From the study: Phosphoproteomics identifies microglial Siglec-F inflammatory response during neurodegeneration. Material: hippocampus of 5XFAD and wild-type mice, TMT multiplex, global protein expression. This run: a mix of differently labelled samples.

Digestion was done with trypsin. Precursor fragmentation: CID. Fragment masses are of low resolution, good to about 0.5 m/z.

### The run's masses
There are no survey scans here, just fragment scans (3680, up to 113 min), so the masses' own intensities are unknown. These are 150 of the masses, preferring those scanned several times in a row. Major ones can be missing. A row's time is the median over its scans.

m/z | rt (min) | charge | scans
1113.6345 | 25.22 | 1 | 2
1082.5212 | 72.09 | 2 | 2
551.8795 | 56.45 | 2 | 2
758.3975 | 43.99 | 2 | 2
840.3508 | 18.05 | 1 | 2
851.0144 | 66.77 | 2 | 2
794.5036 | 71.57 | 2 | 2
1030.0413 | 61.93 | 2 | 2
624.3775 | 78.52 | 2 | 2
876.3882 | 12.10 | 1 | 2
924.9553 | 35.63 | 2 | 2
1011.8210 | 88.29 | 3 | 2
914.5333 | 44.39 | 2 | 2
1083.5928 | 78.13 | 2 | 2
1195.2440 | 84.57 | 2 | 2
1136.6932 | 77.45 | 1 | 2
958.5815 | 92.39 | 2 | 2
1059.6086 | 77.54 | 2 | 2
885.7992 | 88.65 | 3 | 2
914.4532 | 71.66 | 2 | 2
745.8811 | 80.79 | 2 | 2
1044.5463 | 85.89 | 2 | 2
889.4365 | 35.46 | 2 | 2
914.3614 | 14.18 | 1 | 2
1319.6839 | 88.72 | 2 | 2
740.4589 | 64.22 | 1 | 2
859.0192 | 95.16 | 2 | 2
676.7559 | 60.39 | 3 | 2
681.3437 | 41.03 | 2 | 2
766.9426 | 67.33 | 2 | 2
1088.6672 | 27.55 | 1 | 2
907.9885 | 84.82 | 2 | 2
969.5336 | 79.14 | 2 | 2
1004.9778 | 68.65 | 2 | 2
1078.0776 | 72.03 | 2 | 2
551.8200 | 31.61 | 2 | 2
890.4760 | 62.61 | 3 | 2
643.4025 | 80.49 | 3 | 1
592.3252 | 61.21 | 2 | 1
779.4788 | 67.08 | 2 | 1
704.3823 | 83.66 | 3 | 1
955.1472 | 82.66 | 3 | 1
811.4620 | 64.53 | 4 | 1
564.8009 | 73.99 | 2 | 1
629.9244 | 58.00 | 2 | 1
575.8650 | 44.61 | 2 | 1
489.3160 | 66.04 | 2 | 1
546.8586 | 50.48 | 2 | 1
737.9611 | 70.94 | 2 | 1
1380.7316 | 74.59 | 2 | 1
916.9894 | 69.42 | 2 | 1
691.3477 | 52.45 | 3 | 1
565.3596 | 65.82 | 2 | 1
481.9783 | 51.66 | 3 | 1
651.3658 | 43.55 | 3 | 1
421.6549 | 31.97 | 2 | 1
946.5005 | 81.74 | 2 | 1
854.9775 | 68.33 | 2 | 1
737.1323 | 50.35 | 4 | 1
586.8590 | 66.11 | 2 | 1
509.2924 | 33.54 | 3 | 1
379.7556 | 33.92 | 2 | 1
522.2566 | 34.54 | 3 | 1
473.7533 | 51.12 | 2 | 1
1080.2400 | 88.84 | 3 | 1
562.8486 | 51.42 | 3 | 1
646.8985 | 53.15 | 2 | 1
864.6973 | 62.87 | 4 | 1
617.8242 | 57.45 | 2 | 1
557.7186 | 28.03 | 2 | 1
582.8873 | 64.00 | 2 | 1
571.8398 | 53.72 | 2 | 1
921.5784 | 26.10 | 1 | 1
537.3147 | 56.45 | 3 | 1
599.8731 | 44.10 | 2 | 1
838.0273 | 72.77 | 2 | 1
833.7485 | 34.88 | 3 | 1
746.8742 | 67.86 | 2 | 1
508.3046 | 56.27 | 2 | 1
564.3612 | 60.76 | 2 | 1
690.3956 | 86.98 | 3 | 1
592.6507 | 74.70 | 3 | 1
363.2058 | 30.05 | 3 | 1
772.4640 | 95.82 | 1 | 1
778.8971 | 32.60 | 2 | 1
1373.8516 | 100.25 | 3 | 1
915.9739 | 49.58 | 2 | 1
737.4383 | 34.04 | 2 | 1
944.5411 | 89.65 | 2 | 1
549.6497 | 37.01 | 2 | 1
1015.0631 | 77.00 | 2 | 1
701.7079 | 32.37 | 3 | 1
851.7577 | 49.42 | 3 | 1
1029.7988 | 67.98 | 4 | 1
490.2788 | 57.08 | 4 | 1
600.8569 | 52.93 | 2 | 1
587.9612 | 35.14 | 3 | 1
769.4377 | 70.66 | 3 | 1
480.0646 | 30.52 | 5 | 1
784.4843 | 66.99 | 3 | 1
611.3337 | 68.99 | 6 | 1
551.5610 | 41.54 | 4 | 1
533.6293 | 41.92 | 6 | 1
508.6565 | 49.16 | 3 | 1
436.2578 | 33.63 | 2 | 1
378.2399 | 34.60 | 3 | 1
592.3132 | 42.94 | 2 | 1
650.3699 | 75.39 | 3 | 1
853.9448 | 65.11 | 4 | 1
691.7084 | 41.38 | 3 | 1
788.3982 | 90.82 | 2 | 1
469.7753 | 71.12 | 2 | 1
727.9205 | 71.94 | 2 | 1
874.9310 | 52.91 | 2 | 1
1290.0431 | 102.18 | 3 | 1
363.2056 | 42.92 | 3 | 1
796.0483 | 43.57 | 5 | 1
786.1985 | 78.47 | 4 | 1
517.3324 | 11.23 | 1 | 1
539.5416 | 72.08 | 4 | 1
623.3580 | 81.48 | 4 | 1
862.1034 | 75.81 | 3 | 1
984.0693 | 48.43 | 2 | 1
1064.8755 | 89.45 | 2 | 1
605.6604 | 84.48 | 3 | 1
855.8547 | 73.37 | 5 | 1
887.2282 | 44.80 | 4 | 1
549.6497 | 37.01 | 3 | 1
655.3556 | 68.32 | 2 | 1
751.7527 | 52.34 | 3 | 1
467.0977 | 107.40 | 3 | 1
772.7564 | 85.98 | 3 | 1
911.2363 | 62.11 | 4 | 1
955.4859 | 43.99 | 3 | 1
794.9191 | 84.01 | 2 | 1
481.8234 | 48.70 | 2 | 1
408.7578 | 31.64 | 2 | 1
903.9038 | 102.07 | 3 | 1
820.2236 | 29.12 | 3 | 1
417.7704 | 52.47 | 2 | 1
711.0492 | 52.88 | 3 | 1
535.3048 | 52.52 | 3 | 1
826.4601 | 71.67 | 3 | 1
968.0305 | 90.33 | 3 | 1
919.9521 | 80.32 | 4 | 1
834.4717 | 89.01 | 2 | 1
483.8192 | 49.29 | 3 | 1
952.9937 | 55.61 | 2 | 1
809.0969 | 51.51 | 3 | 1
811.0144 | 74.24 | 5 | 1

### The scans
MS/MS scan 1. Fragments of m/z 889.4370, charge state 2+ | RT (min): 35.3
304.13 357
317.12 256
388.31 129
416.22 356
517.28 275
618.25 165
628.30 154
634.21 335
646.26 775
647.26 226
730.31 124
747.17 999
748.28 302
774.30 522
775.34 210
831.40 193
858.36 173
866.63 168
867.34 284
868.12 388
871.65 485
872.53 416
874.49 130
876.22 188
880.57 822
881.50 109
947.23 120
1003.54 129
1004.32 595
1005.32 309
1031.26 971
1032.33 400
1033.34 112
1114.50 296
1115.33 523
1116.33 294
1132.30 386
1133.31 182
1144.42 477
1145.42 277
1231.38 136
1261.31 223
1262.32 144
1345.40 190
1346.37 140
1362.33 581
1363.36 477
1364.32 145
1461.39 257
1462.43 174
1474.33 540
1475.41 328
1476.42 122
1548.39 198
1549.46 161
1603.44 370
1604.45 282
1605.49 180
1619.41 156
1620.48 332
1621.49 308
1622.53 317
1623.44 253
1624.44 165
Fragment ions:
ion	m/z
y2+ +ER	304.13
y5+ +SNE	634.21
y6+ +L	747.17
y7+ +E	876.22
y8+ +A	947.23
y9+ +G	1004.32
y10+ +Q	1132.30
y11+ +E	1261.31
y12+ +T	1362.33
y13+ +V	1461.39
b1+ +(tmt)-S	317.12
b2+ +V	416.22
b3+ +T	517.28
b4+ +E	646.26
b5+ +Q	774.30
b6+ +G	831.40
b8+ +AE	1031.26
b9+ +L	1144.42
b10+ +S	1231.38
b12+ +NE	1474.33
b13+ +E	1603.44
y6-NH3+	730.31
b4-H2O+	628.30
a4+	618.25
b11+ or y12-NH3+	1345.40
parent-H2O++	880.57
b4+ iso1	647.26
y6+ iso1	748.28
b5+ iso1	775.34
y9+ iso1	1005.32
b8+ iso1	1032.33
y10+ iso1	1133.31
b9+ iso1	1145.42
y11+ iso1	1262.32
y12+ iso1	1363.36
y13+ iso1	1462.43
b12+ iso1	1475.41
b13+ iso1	1604.45
Sequence: (tmt)-SVTEQGAELSNEER [secure]
Protein: 14-3-3 protein zeta/delta (Ywhaz, P63101)

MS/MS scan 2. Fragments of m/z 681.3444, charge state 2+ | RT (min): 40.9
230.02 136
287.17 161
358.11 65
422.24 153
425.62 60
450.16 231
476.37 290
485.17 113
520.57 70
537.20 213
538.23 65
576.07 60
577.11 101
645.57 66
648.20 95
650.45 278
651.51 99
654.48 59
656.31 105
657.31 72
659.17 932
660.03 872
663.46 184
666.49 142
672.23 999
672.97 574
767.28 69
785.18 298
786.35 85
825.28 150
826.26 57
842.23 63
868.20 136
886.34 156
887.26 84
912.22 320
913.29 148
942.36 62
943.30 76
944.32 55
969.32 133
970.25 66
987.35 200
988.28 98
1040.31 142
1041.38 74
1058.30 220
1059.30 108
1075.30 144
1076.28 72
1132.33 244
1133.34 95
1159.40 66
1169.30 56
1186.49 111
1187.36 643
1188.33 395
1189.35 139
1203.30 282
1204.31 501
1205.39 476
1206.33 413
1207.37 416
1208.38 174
Fragment ions:
ion	m/z
y4+	476.37
y5+ +T	577.11
y7+ +FT	825.28
y8+ +S	912.22
y9+ +Y	1075.30
b1+ +(tmt)-G	287.17
b2+ +Y	450.16
b3+ +S	537.20
b5+ +FT	785.18
b6+ +T	886.34
b7+ +T	987.35
b9+ +AE	1187.36
y3-NH3+	358.11
b5-H2O+	767.28
b6-H2O+	868.20
b7-H2O+	969.32
b8-H2O+	1040.31
b9-H2O+	1169.30
a2+	422.24
a4+	656.31
a9+	1159.40
b8+ or y9-NH3+	1058.30
parent-H2O++	672.23
b5+ iso1	786.35
y7+ iso1	826.26
b6+ iso1	887.26
y8+ iso1	913.29
b7-H2O+ iso1	970.25
b7+ iso1	988.28
b8-H2O+ iso1	1041.38
y9+ iso1	1076.28
b9+ iso1	1188.33
Sequence: (tmt)-GYSFTTTAER [secure]
Protein: Actin, cytoplasmic 2 (Actg1, P63260) (or a close relative)

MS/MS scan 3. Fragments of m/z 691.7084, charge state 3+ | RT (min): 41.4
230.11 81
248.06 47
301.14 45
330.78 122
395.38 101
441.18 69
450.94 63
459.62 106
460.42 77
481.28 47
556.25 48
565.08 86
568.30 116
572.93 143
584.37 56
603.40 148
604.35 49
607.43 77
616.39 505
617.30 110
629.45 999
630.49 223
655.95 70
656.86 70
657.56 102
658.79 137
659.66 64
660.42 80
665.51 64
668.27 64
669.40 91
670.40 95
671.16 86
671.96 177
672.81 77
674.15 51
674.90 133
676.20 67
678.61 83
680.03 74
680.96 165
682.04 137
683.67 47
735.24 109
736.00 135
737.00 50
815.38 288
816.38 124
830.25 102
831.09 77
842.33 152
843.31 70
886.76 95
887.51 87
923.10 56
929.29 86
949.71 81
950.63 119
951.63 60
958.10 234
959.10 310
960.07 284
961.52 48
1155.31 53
Fragment ions:
ion	m/z
y3+ +K(tmt)AR	603.40
y4+ +G	660.42
y4++	330.78
y5++ +E	395.38
y8++ +PEE	572.93
y9++ +S	616.39
y10++ +E	680.96
y13++ +GLE	830.25
b1+ +(tmt)-A	301.14
b4+ +LGL	584.37
b6+ +EE	842.33
b12++	736.00
y9-H2O++	607.43
y10-H2O++	671.96
y3+ iso1	604.35
b6+ iso1	843.31
Sequence: (tmt)-ALGLEESPEEEGK(tmt)AR [secure]
Protein: Microtubule-associated protein 1A (Map1a, Q9QYR6)

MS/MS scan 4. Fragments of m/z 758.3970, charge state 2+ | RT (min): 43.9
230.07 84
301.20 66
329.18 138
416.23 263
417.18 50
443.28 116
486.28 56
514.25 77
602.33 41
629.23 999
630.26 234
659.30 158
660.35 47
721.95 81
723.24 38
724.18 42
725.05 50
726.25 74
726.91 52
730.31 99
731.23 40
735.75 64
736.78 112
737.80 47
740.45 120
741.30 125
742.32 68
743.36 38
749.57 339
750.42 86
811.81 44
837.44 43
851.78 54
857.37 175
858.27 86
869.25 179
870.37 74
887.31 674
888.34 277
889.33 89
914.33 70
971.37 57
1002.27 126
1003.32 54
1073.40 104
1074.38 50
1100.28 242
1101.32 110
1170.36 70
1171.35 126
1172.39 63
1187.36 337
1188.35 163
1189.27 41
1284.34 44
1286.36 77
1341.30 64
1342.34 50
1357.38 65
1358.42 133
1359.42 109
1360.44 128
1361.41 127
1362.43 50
Fragment ions:
ion	m/z
y4+	416.23
y6+ +GE	602.33
y7+ +G	659.30
y9+ +EV	887.31
y10+ +D	1002.27
y11+ +A	1073.40
y12+ +N	1187.36
b1+ +(tmt)-V	329.18
b2+ +N	443.28
b3+ +A	514.25
b4+ +D	629.23
b6+ +EV	857.37
b7+ +G	914.33
b8+ +G	971.37
b9+ +E	1100.28
b10+ +A	1171.35
y9-H2O+	869.25
y12-NH3+	1170.36
a1+	301.20
a3+	486.28
a5+	730.31
b5-H2O+ or y8-H2O+	740.45
b5-NH3+ or y8-NH3+	741.30
parent-H2O++	749.57
y4+ iso1	417.18
b4+ iso1	630.26
y7+ iso1	660.35
b6+ iso1	858.27
y9+ iso1	888.34
y10+ iso1	1003.32
y11+ iso1	1074.38
b9+ iso1	1101.32
b10+ iso1	1172.39
y12+ iso1	1188.35
Sequence: (tmt)-VNADEVGGEALGR [secure]
Protein: Beta-globin (Hbb-bs, A8DUK4)

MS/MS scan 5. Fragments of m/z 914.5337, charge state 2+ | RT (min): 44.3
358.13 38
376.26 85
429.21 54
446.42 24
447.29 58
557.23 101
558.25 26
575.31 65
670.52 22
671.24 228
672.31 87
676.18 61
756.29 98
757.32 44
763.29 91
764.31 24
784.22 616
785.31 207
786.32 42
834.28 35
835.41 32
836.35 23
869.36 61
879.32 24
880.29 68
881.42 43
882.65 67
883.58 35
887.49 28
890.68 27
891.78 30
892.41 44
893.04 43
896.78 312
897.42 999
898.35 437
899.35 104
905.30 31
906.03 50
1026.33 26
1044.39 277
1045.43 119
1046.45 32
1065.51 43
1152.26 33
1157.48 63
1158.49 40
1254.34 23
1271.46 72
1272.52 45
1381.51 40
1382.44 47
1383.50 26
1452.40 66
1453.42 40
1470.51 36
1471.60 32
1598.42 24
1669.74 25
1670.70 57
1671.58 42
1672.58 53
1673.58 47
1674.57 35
Fragment ions:
ion	m/z
y1+ +K(tmt)	376.26
y2+ +A	447.29
y4+ +GA	575.31
y5+ +T	676.18
y6+ +S	763.29
y7+ +A	834.28
y9+ +IP	1044.39
y10+ +I	1157.48
b4+	557.23
b5+ +N	671.24
b6+ +I	784.22
b7+ +I	897.42
b9+ +PA	1065.51
y9-H2O+	1026.33
b7-H2O+	879.32
b7-NH3+	880.29
a6+	756.29
a7+	869.36
b5+ iso1	672.31
y6+ iso1	764.31
b6+ iso1	785.31
b7-NH3+ iso1	881.42
b7+ iso1	898.35
y9+ iso1	1045.43
y10+ iso1	1158.49
Sequence: (tmt)-GAAQNIIPASTGAAK(tmt) [secure]
Protein: Glyceraldehyde-3-phosphate dehydrogenase (Gapdh, P16858)

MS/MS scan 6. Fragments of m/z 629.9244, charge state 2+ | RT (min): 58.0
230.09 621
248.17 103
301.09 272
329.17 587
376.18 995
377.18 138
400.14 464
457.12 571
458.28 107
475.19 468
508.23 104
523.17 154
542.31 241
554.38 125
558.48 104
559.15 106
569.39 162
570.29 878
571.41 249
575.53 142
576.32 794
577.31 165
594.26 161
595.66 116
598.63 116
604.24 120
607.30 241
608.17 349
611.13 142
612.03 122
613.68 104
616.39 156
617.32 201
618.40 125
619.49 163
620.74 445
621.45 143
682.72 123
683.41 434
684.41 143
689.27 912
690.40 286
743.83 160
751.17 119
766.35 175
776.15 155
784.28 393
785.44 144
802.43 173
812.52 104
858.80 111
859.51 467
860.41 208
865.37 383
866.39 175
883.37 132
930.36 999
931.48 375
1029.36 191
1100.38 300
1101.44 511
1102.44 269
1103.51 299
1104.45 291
Fragment ions:
ion	m/z
y1+ +K(tmt)	376.18
y2+ +V	475.19
y3+ +T	576.32
y4+ +L	689.27
y5+ +I	802.43
y6+ +G	859.51
y7+ +A	930.36
b1+ +(tmt)-V	329.17
b2+ +A	400.14
b3+ +G	457.12
b4+ +I	570.29
b5+ +L	683.41
b6+ +T	784.28
b7+ +V	883.37
b6-H2O+	766.35
a1+	301.09
a4+	542.31
parent-H2O++	620.74
y1+ iso1	377.18
b3+ iso1	458.28
b4+ iso1	571.41
y3+ iso1	577.31
b5+ iso1	684.41
y4+ iso1	690.40
y6+ iso1	860.41
y7+ iso1	931.48
Sequence: (tmt)-VAGILTVK(tmt) [secure]
Protein: Aconitate hydratase, mitochondrial (Aco2, Q99KI0)

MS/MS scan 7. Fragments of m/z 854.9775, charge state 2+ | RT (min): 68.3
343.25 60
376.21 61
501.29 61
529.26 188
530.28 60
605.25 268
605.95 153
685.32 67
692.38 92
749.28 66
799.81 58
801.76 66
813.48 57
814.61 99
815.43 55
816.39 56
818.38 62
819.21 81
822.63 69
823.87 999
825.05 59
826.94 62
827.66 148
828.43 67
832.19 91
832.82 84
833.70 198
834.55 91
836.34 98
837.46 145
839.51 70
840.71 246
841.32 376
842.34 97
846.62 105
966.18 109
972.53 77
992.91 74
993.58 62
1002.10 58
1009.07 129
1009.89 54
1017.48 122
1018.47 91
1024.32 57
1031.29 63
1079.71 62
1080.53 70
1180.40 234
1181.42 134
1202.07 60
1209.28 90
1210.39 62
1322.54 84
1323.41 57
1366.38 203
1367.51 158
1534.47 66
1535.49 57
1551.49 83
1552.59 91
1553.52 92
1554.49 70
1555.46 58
Fragment ions:
ion	m/z
y6+	685.32
y7+ +Q	813.48
y9+ +GF	1017.48
y10+ +Y	1180.40
y12+ +GE	1366.38
b3+ +(tmt)-LGE	529.26
b4+ +Y	692.38
b5+ +G	749.28
b7+ +FQ	1024.32
b9+ +NA	1209.28
b10+ +I	1322.54
a3+	501.29
b3+ iso1	530.28
y9+ iso1	1018.47
y10+ iso1	1181.42
b9+ iso1	1210.39
b10+ iso1	1323.41
y12+ iso1	1367.51
Sequence: (tmt)-LGEYGFQNAILVR [secure]
Protein: Albumin (Alb, P07724)

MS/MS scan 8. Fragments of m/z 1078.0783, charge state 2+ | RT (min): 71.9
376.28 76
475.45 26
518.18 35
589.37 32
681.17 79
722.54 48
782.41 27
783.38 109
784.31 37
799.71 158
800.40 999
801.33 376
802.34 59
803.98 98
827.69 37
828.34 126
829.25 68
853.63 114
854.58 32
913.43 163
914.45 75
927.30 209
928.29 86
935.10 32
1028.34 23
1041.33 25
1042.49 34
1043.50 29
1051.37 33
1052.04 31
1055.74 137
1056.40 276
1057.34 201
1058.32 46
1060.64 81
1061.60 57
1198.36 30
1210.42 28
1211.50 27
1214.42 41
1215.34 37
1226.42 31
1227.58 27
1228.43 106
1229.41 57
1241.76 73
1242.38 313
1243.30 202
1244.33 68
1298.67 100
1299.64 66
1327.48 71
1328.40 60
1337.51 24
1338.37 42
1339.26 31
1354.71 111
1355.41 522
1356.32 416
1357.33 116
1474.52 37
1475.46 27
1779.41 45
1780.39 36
Fragment ions:
ion	m/z
y1+ +K(tmt)	376.28
y2+ +V	475.45
y3+ +N	589.37
y5+ +PN	800.40
y6+ +I	913.43
y8+ +EW	1228.43
y10+ +FV	1474.52
b3+ +(tmt)-NSS	518.18
b4+ +Y	681.17
b5+ +F	828.34
b6+ +V	927.30
b7+ +E	1056.40
b8+ +W	1242.38
b9+ +I	1355.41
y5-H2O+	782.41
y5-NH3+	783.38
y8-H2O+	1210.42
b9-H2O+	1337.51
b9-NH3+	1338.37
a7+	1028.34
a8+	1214.42
y5-NH3+ iso1	784.31
y5+ iso1	801.33
b5+ iso1	829.25
y6+ iso1	914.45
b6+ iso1	928.29
b7+ iso1	1057.34
y8+ iso1	1229.41
b8+ iso1	1243.30
b9-NH3+ iso1	1339.26
b9+ iso1	1356.32
y10+ iso1	1475.46
Sequence: (tmt)-NSSYFVEWIPNNVK(tmt) [secure]
Protein: Tubulin beta-4A chain (Tubb4a, Q9D6F9) (or a close relative)

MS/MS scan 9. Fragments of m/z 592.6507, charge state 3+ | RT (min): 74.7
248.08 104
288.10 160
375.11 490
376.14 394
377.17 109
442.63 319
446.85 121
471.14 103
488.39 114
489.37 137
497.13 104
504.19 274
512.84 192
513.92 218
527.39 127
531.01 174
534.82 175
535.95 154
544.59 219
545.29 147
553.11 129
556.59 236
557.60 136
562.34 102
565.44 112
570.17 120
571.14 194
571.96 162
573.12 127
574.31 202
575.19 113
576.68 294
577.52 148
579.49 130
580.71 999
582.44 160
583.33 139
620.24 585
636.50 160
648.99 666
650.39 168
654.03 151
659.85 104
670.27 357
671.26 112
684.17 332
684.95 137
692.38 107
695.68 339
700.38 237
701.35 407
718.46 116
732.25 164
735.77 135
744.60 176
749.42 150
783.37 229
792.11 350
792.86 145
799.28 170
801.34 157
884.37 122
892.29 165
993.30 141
Fragment ions:
ion	m/z
y2+ +LR	288.10
y3+ +S	375.11
y4+ +E	504.19
y6+ +DL	732.25
y7+ +C(cam)	892.29
y7++	446.85
y8+ +T	993.30
y8++	497.13
b2+ +(tmt)-QL	471.14
b4+ +QA	670.27
b5+ +L	783.37
b6+ +T	884.37
b6++	442.63
b8++ +C(cam)D	580.71
b10++ +LE	701.35
b12++ +SL	801.34
b4+ iso1	671.26
Sequence: (tmt)-QLQALTC(cam)DLESLR [secure]
Protein: Glial fibrillary acidic protein (Gfap, P03995)

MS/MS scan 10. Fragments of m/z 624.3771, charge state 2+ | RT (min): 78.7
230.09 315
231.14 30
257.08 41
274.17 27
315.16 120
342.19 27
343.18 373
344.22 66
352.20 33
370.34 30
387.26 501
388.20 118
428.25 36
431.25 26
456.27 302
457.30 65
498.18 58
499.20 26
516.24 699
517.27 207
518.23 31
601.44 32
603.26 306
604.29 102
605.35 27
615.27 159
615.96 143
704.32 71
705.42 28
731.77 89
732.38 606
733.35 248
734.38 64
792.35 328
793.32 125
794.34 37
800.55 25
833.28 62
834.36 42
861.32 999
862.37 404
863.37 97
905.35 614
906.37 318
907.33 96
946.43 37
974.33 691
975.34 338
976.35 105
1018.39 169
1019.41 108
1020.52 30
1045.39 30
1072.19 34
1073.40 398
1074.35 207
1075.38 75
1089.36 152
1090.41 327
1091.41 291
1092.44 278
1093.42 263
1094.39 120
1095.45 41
Fragment ions:
ion	m/z
y2+ +VR	274.17
y3+ +L	387.26
y4+ +E	516.24
y6+ +FE	792.35
y7+ +L	905.35
b1+ +(tmt)-L	343.18
b2+ +L	456.27
b3+ +F	603.26
b4+ +E	732.38
b5+ +E	861.32
b6+ +L	974.33
b7+ +V	1073.40
y2-NH3+	257.08
y4-H2O+	498.18
a1+	315.16
a2+	428.25
a4+	704.32
a6+	946.43
parent-H2O++	615.27
y3+ iso1	388.20
b2+ iso1	457.30
y4+ iso1	517.27
b3+ iso1	604.29
b4+ iso1	733.35
y6+ iso1	793.32
b5+ iso1	862.37
y7+ iso1	906.37
b6+ iso1	975.34
b7+ iso1	1074.35
Sequence: (tmt)-LLFEELVR [secure]
Protein: a variant or close relative of Pyruvate kinase PKM (Pkm, P52480)

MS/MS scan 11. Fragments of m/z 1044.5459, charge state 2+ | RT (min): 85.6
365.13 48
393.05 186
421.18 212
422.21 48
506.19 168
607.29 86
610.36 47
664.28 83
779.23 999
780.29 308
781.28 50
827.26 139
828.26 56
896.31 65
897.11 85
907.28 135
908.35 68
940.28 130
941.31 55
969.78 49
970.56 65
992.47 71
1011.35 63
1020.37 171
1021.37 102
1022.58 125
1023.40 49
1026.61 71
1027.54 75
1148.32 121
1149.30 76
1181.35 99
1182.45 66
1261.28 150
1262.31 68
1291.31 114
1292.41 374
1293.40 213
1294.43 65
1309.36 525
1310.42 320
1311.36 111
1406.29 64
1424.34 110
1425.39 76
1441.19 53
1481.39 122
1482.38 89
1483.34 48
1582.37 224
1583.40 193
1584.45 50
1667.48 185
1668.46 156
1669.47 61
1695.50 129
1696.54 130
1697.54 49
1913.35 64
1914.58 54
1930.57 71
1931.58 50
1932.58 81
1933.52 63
Fragment ions:
ion	m/z
y3+ +FVR	421.18
y6+ +YQD	827.26
y7+ +L	940.28
y8+ +A	1011.35
y10+ +LG	1181.35
y11+ +Q	1309.36
y13+ +GD	1481.39
y14+ +T	1582.37
y15+ +I	1695.50
b1+ +(tmt)-Y	393.05
b2+ +I	506.19
b3+ +T	607.29
b5+ +GD	779.23
b6+ +Q	907.28
b7+ +L	1020.37
b9+ +GA	1148.32
b10+ +L	1261.28
b13+ +YQD	1667.48
y11-NH3+	1292.41
a1+	365.13
a7+	992.47
b4+ or y5+	664.28
y12+ or b11+	1424.34
y3+ iso1	422.21
b5+ iso1	780.29
y6+ iso1	828.26
b6+ iso1	908.35
y7+ iso1	941.31
b7+ iso1	1021.37
b9+ iso1	1149.30
y10+ iso1	1182.45
b10+ iso1	1262.31
y11-NH3+ iso1	1293.40
y11+ iso1	1310.42
y13+ iso1	1482.38
y14+ iso1	1583.40
b13+ iso1	1668.46
y15+ iso1	1696.54
Sequence: (tmt)-YITGDQLGALYQDFVR [secure]
Protein: Gamma-enolase (Eno2, P17183)

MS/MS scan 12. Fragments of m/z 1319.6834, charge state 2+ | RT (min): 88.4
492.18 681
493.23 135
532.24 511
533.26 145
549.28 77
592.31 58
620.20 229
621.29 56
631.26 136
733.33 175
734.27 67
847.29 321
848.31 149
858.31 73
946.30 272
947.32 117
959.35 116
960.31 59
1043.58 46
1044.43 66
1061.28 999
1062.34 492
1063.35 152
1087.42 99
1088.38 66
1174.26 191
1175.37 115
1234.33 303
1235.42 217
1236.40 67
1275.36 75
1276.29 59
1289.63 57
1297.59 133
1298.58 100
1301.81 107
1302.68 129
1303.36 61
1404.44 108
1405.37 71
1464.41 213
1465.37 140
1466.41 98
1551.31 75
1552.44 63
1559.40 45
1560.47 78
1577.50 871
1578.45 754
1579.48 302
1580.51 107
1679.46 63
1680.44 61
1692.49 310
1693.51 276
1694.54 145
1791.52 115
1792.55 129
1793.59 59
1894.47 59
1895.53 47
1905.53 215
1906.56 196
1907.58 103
Fragment ions:
ion	m/z
y4+	532.24
y5+ +V	631.26
y7+ +NL	858.31
y8+ +T	959.35
y9+ +Q	1087.42
y10+ +F	1234.33
y12+ +TE	1464.41
y13+ +L	1577.50
y14+ +D	1692.49
y15+ +V	1791.52
y16+ +N	1905.53
b2+ +(tmt)-FD	492.18
b3+ +G	549.28
b4+ +A	620.20
b5+ +L	733.33
b6+ +N	847.29
b7+ +V	946.30
b8+ +D	1061.28
b9+ +L	1174.26
b10+ +T	1275.36
b11+ +E	1404.44
b13+ +FQ	1679.46
b15+ +TN	1894.47
y13-H2O+	1559.40
y13-NH3+	1560.47
b8-NH3+	1044.43
b2+ iso1	493.23
y4+ iso1	533.26
b4+ iso1	621.29
b5+ iso1	734.27
b6+ iso1	848.31
b7+ iso1	947.32
y8+ iso1	960.31
b8+ iso1	1062.34
y9+ iso1	1088.38
b9+ iso1	1175.37
y10+ iso1	1235.42
b10+ iso1	1276.29
b11+ iso1	1405.37
y12+ iso1	1465.37
y13+ iso1	1578.45
b13+ iso1	1680.44
y14+ iso1	1693.51
y15+ iso1	1792.55
b15+ iso1	1895.53
y16+ iso1	1906.56
Sequence: (tmt)-FDGALNVDLTEFQTNLVPYPR [secure]
Protein: Tubulin alpha-1A chain (Tuba1a, P68369) (or a close relative)

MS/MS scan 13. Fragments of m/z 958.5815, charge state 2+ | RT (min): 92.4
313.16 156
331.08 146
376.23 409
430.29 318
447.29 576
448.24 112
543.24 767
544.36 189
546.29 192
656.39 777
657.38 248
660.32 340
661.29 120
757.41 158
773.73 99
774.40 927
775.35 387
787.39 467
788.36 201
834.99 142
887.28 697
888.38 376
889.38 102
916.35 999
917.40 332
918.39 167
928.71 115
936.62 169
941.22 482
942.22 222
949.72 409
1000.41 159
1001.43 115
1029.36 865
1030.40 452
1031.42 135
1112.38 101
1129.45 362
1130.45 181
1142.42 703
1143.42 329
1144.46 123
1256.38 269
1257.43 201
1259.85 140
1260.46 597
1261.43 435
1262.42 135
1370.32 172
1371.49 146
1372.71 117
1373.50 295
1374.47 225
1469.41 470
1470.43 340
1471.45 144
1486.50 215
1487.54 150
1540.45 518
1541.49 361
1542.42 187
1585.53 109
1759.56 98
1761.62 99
Fragment ions:
ion	m/z
y1+ +K(tmt)	376.23
y2+ +A	447.29
y3+ +V	546.29
y4+ +N	660.32
y5+ +N	774.40
y6+ +I	887.28
y7+ +L	1000.41
y8+ +E	1129.45
y9+ +M	1260.46
y10+ +I	1373.50
y11+ +L	1486.50
y12+ +V	1585.53
b1+ +(tmt)-T	331.08
b2+ +V	430.29
b3+ +L	543.24
b4+ +I	656.39
b5+ +M	787.39
b6+ +E	916.35
b7+ +L	1029.36
b8+ +I	1142.42
b9+ +N	1256.38
y8-NH3+	1112.38
parent-H2O++	949.72
y2+ iso1	448.24
b3+ iso1	544.36
b4+ iso1	657.38
y4+ iso1	661.29
y5+ iso1	775.35
b5+ iso1	788.36
y6+ iso1	888.38
b6+ iso1	917.40
y7+ iso1	1001.43
b7+ iso1	1030.40
y8+ iso1	1130.45
b8+ iso1	1143.42
b9+ iso1	1257.43
y9+ iso1	1261.43
y10+ iso1	1374.47
y11+ iso1	1487.54
Sequence: (tmt)-TVLIMELINNVAK(tmt) [secure]
Protein: ATP synthase F(1) complex catalytic subunit beta, mitochondrial (Atp5f1b, P56480)

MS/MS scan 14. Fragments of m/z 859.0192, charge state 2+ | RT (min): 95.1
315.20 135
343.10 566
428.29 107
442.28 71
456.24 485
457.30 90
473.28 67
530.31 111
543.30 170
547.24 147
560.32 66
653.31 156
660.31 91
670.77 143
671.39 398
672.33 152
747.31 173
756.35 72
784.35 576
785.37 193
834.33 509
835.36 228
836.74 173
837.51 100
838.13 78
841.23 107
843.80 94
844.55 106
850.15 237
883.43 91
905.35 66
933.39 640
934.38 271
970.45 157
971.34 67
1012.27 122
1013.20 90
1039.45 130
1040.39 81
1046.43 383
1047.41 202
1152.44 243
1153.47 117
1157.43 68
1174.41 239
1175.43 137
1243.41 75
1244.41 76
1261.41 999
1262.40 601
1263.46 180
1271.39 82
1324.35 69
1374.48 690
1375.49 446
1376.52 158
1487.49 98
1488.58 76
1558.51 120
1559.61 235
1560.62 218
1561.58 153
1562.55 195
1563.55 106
Fragment ions:
ion	m/z
y5+	547.24
y6+ +I	660.31
y7+ +S	747.31
y8+ +S	834.33
y9+ +V	933.39
y10+ +I	1046.43
y11+ +Q	1174.41
y12+ +S	1261.41
y13+ +I	1374.48
b1+ +(tmt)-L	343.10
b2+ +I	456.24
b3+ +S	543.30
b4+ +Q	671.39
b5+ +I	784.35
b6+ +V	883.43
b7+ +S	970.45
y11-NH3+	1157.43
y12-NH3+	1244.41
b4-H2O+	653.31
b8-H2O+	1039.45
a1+	315.20
a2+	428.29
a5+	756.35
parent-H2O++	850.15
b2+ iso1	457.30
b4+ iso1	672.33
b5+ iso1	785.37
y8+ iso1	835.36
y9+ iso1	934.38
b7+ iso1	971.34
b8-H2O+ iso1	1040.39
y10+ iso1	1047.41
y11+ iso1	1175.43
y12+ iso1	1262.40
y13+ iso1	1375.49
Sequence: (tmt)-LISQIVSSITASLR [secure]
Protein: Tubulin alpha-1B chain (Tuba1b, P05213) (or a close relative)

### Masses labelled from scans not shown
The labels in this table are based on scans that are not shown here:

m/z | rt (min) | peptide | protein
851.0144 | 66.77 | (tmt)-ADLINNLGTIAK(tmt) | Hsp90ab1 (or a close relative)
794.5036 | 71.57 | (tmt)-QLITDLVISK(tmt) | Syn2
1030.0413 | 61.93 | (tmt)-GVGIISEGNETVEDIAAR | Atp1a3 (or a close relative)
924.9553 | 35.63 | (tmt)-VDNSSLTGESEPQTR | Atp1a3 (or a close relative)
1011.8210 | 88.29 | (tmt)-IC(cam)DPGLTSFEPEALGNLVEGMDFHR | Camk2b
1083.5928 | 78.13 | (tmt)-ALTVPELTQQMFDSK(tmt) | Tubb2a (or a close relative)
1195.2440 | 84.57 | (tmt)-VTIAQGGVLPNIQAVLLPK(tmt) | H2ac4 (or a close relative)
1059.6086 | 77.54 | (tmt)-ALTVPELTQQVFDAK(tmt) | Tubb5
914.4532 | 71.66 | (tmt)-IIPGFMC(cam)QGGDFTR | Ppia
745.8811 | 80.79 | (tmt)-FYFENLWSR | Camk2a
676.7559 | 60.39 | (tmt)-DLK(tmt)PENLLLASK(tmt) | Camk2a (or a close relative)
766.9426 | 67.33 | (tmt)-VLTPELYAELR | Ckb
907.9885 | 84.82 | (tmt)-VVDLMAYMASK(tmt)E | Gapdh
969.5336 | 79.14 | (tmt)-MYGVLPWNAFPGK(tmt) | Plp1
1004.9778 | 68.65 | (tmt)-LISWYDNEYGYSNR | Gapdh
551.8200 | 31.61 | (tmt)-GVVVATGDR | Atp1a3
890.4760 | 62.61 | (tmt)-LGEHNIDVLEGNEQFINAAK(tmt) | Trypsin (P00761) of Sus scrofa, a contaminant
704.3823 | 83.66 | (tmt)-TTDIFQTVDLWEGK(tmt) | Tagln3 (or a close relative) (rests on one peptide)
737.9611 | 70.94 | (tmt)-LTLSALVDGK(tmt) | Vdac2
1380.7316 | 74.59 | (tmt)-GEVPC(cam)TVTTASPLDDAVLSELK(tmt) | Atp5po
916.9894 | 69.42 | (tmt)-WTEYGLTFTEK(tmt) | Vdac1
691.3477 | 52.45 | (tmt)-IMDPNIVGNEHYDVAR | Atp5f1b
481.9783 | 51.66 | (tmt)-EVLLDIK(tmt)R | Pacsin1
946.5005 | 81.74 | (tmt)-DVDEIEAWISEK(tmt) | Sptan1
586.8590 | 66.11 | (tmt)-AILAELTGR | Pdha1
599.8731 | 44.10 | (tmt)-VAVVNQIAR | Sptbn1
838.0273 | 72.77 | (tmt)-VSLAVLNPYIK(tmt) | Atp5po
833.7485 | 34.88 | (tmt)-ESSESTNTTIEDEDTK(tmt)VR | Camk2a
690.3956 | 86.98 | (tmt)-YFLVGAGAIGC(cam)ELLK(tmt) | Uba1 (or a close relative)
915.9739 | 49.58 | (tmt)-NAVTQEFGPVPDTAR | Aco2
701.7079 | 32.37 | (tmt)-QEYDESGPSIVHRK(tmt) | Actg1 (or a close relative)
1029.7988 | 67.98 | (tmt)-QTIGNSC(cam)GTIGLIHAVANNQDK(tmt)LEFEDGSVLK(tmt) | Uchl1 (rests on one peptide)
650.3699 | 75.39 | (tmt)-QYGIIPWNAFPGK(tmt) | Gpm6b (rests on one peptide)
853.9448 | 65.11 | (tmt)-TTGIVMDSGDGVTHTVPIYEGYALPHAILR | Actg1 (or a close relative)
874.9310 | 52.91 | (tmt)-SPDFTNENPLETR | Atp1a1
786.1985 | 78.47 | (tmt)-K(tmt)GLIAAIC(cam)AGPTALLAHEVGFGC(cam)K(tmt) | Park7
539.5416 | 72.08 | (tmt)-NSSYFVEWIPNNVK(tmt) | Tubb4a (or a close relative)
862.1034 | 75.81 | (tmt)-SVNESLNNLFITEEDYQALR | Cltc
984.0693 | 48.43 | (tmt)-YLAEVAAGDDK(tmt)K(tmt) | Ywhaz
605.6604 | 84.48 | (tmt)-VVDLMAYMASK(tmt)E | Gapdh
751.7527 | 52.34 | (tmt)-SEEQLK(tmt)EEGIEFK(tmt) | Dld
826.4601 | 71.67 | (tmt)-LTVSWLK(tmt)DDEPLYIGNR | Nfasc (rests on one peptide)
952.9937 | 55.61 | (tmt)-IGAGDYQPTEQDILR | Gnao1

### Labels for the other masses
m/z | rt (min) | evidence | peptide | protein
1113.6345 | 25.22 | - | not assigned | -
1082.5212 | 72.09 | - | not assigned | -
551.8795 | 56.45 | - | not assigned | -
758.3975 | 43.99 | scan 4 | (tmt)-VNADEVGGEALGR | Hbb-bs
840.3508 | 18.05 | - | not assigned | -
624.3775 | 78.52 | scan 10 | (tmt)-LLFEELVR | a variant or close relative of Pkm
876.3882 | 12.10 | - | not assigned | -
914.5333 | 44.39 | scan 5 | (tmt)-GAAQNIIPASTGAAK(tmt) | Gapdh
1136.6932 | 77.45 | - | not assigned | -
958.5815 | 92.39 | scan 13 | (tmt)-TVLIMELINNVAK(tmt) | Atp5f1b
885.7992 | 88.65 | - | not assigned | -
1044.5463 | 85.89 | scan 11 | (tmt)-YITGDQLGALYQDFVR | Eno2
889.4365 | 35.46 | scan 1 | (tmt)-SVTEQGAELSNEER | Ywhaz
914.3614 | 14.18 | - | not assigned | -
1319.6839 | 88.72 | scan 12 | (tmt)-FDGALNVDLTEFQTNLVPYPR | Tuba1a (or a close relative)
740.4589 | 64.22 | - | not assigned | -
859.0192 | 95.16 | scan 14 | (tmt)-LISQIVSSITASLR | Tuba1b (or a close relative)
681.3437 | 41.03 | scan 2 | (tmt)-GYSFTTTAER | Actg1 (or a close relative)
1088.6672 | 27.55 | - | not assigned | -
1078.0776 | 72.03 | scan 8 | (tmt)-NSSYFVEWIPNNVK(tmt) | Tubb4a (or a close relative)
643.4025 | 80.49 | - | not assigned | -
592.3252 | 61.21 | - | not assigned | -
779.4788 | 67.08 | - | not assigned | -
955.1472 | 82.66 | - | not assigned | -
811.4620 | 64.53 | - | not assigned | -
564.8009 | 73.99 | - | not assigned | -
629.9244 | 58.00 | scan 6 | (tmt)-VAGILTVK(tmt) | Aco2
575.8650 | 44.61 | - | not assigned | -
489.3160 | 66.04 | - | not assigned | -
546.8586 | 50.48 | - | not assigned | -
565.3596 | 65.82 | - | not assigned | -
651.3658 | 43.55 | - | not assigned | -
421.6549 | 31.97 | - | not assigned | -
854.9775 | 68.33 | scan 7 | (tmt)-LGEYGFQNAILVR | Alb
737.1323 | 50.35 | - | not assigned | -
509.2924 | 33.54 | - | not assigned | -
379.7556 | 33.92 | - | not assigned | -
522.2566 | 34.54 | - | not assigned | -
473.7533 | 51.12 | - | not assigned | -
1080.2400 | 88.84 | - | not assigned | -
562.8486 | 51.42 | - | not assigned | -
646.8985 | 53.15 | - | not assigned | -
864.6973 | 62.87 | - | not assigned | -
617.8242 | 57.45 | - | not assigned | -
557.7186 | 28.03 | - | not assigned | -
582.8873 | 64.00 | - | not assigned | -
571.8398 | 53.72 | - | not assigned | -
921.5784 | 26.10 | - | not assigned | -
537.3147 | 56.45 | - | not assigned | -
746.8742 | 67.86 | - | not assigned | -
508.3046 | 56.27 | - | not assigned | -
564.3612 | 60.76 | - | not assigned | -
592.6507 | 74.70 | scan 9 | (tmt)-QLQALTC(cam)DLESLR | Gfap
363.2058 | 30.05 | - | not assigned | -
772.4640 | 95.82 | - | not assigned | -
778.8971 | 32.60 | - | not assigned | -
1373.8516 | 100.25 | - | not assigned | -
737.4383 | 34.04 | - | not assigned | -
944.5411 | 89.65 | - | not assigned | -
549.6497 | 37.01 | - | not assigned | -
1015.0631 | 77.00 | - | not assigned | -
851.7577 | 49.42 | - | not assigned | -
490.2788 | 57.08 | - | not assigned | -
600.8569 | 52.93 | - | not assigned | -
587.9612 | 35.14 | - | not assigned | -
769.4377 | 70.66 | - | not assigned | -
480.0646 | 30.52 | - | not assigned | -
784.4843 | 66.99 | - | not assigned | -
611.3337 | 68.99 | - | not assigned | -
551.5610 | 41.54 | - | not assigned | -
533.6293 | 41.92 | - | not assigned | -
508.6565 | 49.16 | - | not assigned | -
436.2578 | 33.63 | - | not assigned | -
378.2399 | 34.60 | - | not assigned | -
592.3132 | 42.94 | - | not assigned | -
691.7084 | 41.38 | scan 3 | (tmt)-ALGLEESPEEEGK(tmt)AR | Map1a
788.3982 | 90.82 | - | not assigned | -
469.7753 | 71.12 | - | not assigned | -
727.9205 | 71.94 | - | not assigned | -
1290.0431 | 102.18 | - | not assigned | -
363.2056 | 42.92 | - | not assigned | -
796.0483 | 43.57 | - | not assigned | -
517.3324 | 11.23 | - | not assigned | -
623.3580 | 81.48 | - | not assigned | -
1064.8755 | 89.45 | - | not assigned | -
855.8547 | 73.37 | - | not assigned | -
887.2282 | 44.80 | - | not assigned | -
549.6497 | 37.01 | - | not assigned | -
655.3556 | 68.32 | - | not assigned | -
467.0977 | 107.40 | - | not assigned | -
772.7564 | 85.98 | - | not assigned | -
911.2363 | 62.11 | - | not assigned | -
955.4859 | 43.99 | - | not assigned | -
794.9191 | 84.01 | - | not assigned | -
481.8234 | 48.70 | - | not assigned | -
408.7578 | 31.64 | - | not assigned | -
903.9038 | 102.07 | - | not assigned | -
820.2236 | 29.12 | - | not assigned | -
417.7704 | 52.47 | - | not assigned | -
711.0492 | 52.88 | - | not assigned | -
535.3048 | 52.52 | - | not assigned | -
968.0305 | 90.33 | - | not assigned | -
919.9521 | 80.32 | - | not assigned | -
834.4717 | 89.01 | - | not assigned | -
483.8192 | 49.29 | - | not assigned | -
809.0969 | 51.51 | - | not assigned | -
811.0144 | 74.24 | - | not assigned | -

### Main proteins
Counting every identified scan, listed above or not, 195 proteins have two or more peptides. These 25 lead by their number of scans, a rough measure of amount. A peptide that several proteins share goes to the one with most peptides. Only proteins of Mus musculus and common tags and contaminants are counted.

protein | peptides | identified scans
Tubulin beta-4A chain (Tubb4a, Q9D6F9) | 24 | 46
Sodium/potassium-transporting ATPase subunit alpha-3 (Atp1a3, Q6PIC6) | 29 | 40
Actin, cytoplasmic 2 (Actg1, P63260) | 18 | 35
Tubulin alpha-1A chain (Tuba1a, P68369) (or a close relative) | 19 | 34
Pyruvate kinase PKM (Pkm, P52480) | 17 | 23
Alpha-enolase (Eno1, P17182) | 17 | 22
ATP synthase F(1) complex catalytic subunit beta, mitochondrial (Atp5f1b, P56480) | 16 | 22
Dihydropyrimidinase-related protein 2 (Dpysl2, O08553) | 15 | 21
Clathrin heavy chain 1 (Cltc, Q68FD5) | 19 | 20
Spectrin alpha chain, non-erythrocytic 1 (Sptan1, P16546) | 18 | 20
Glyceraldehyde-3-phosphate dehydrogenase (Gapdh, P16858) | 12 | 20
ATP synthase F(1) complex subunit alpha, mitochondrial (Atp5f1a, Q03265) | 16 | 18
Glial fibrillary acidic protein (Gfap, P03995) | 14 | 16
14-3-3 protein zeta/delta (Ywhaz, P63101) | 12 | 16
Creatine kinase B-type (Ckb, Q04447) | 10 | 16
Heat shock cognate 71 kDa protein (Hspa8, P63017) | 13 | 15
Malate dehydrogenase, mitochondrial (Mdh2, P08249) | 12 | 15
Gamma-enolase (Eno2, P17183) | 9 | 15
Vesicle-fusing ATPase (Nsf, P46460) | 14 | 14
Dynamin-1 (Dnm1, P39053) | 13 | 13
Calcium/calmodulin-dependent protein kinase type II subunit alpha (Camk2a, P11798) | 8 | 13
Rab GDP dissociation inhibitor alpha (Gdi1, P50396) | 9 | 12
Non-selective voltage-gated ion channel VDAC1 (Vdac1, Q60932) | 11 | 11
Aconitate hydratase, mitochondrial (Aco2, Q99KI0) | 10 | 11
Tubulin beta-4B chain (Tubb4b, P68372) | 6 | 11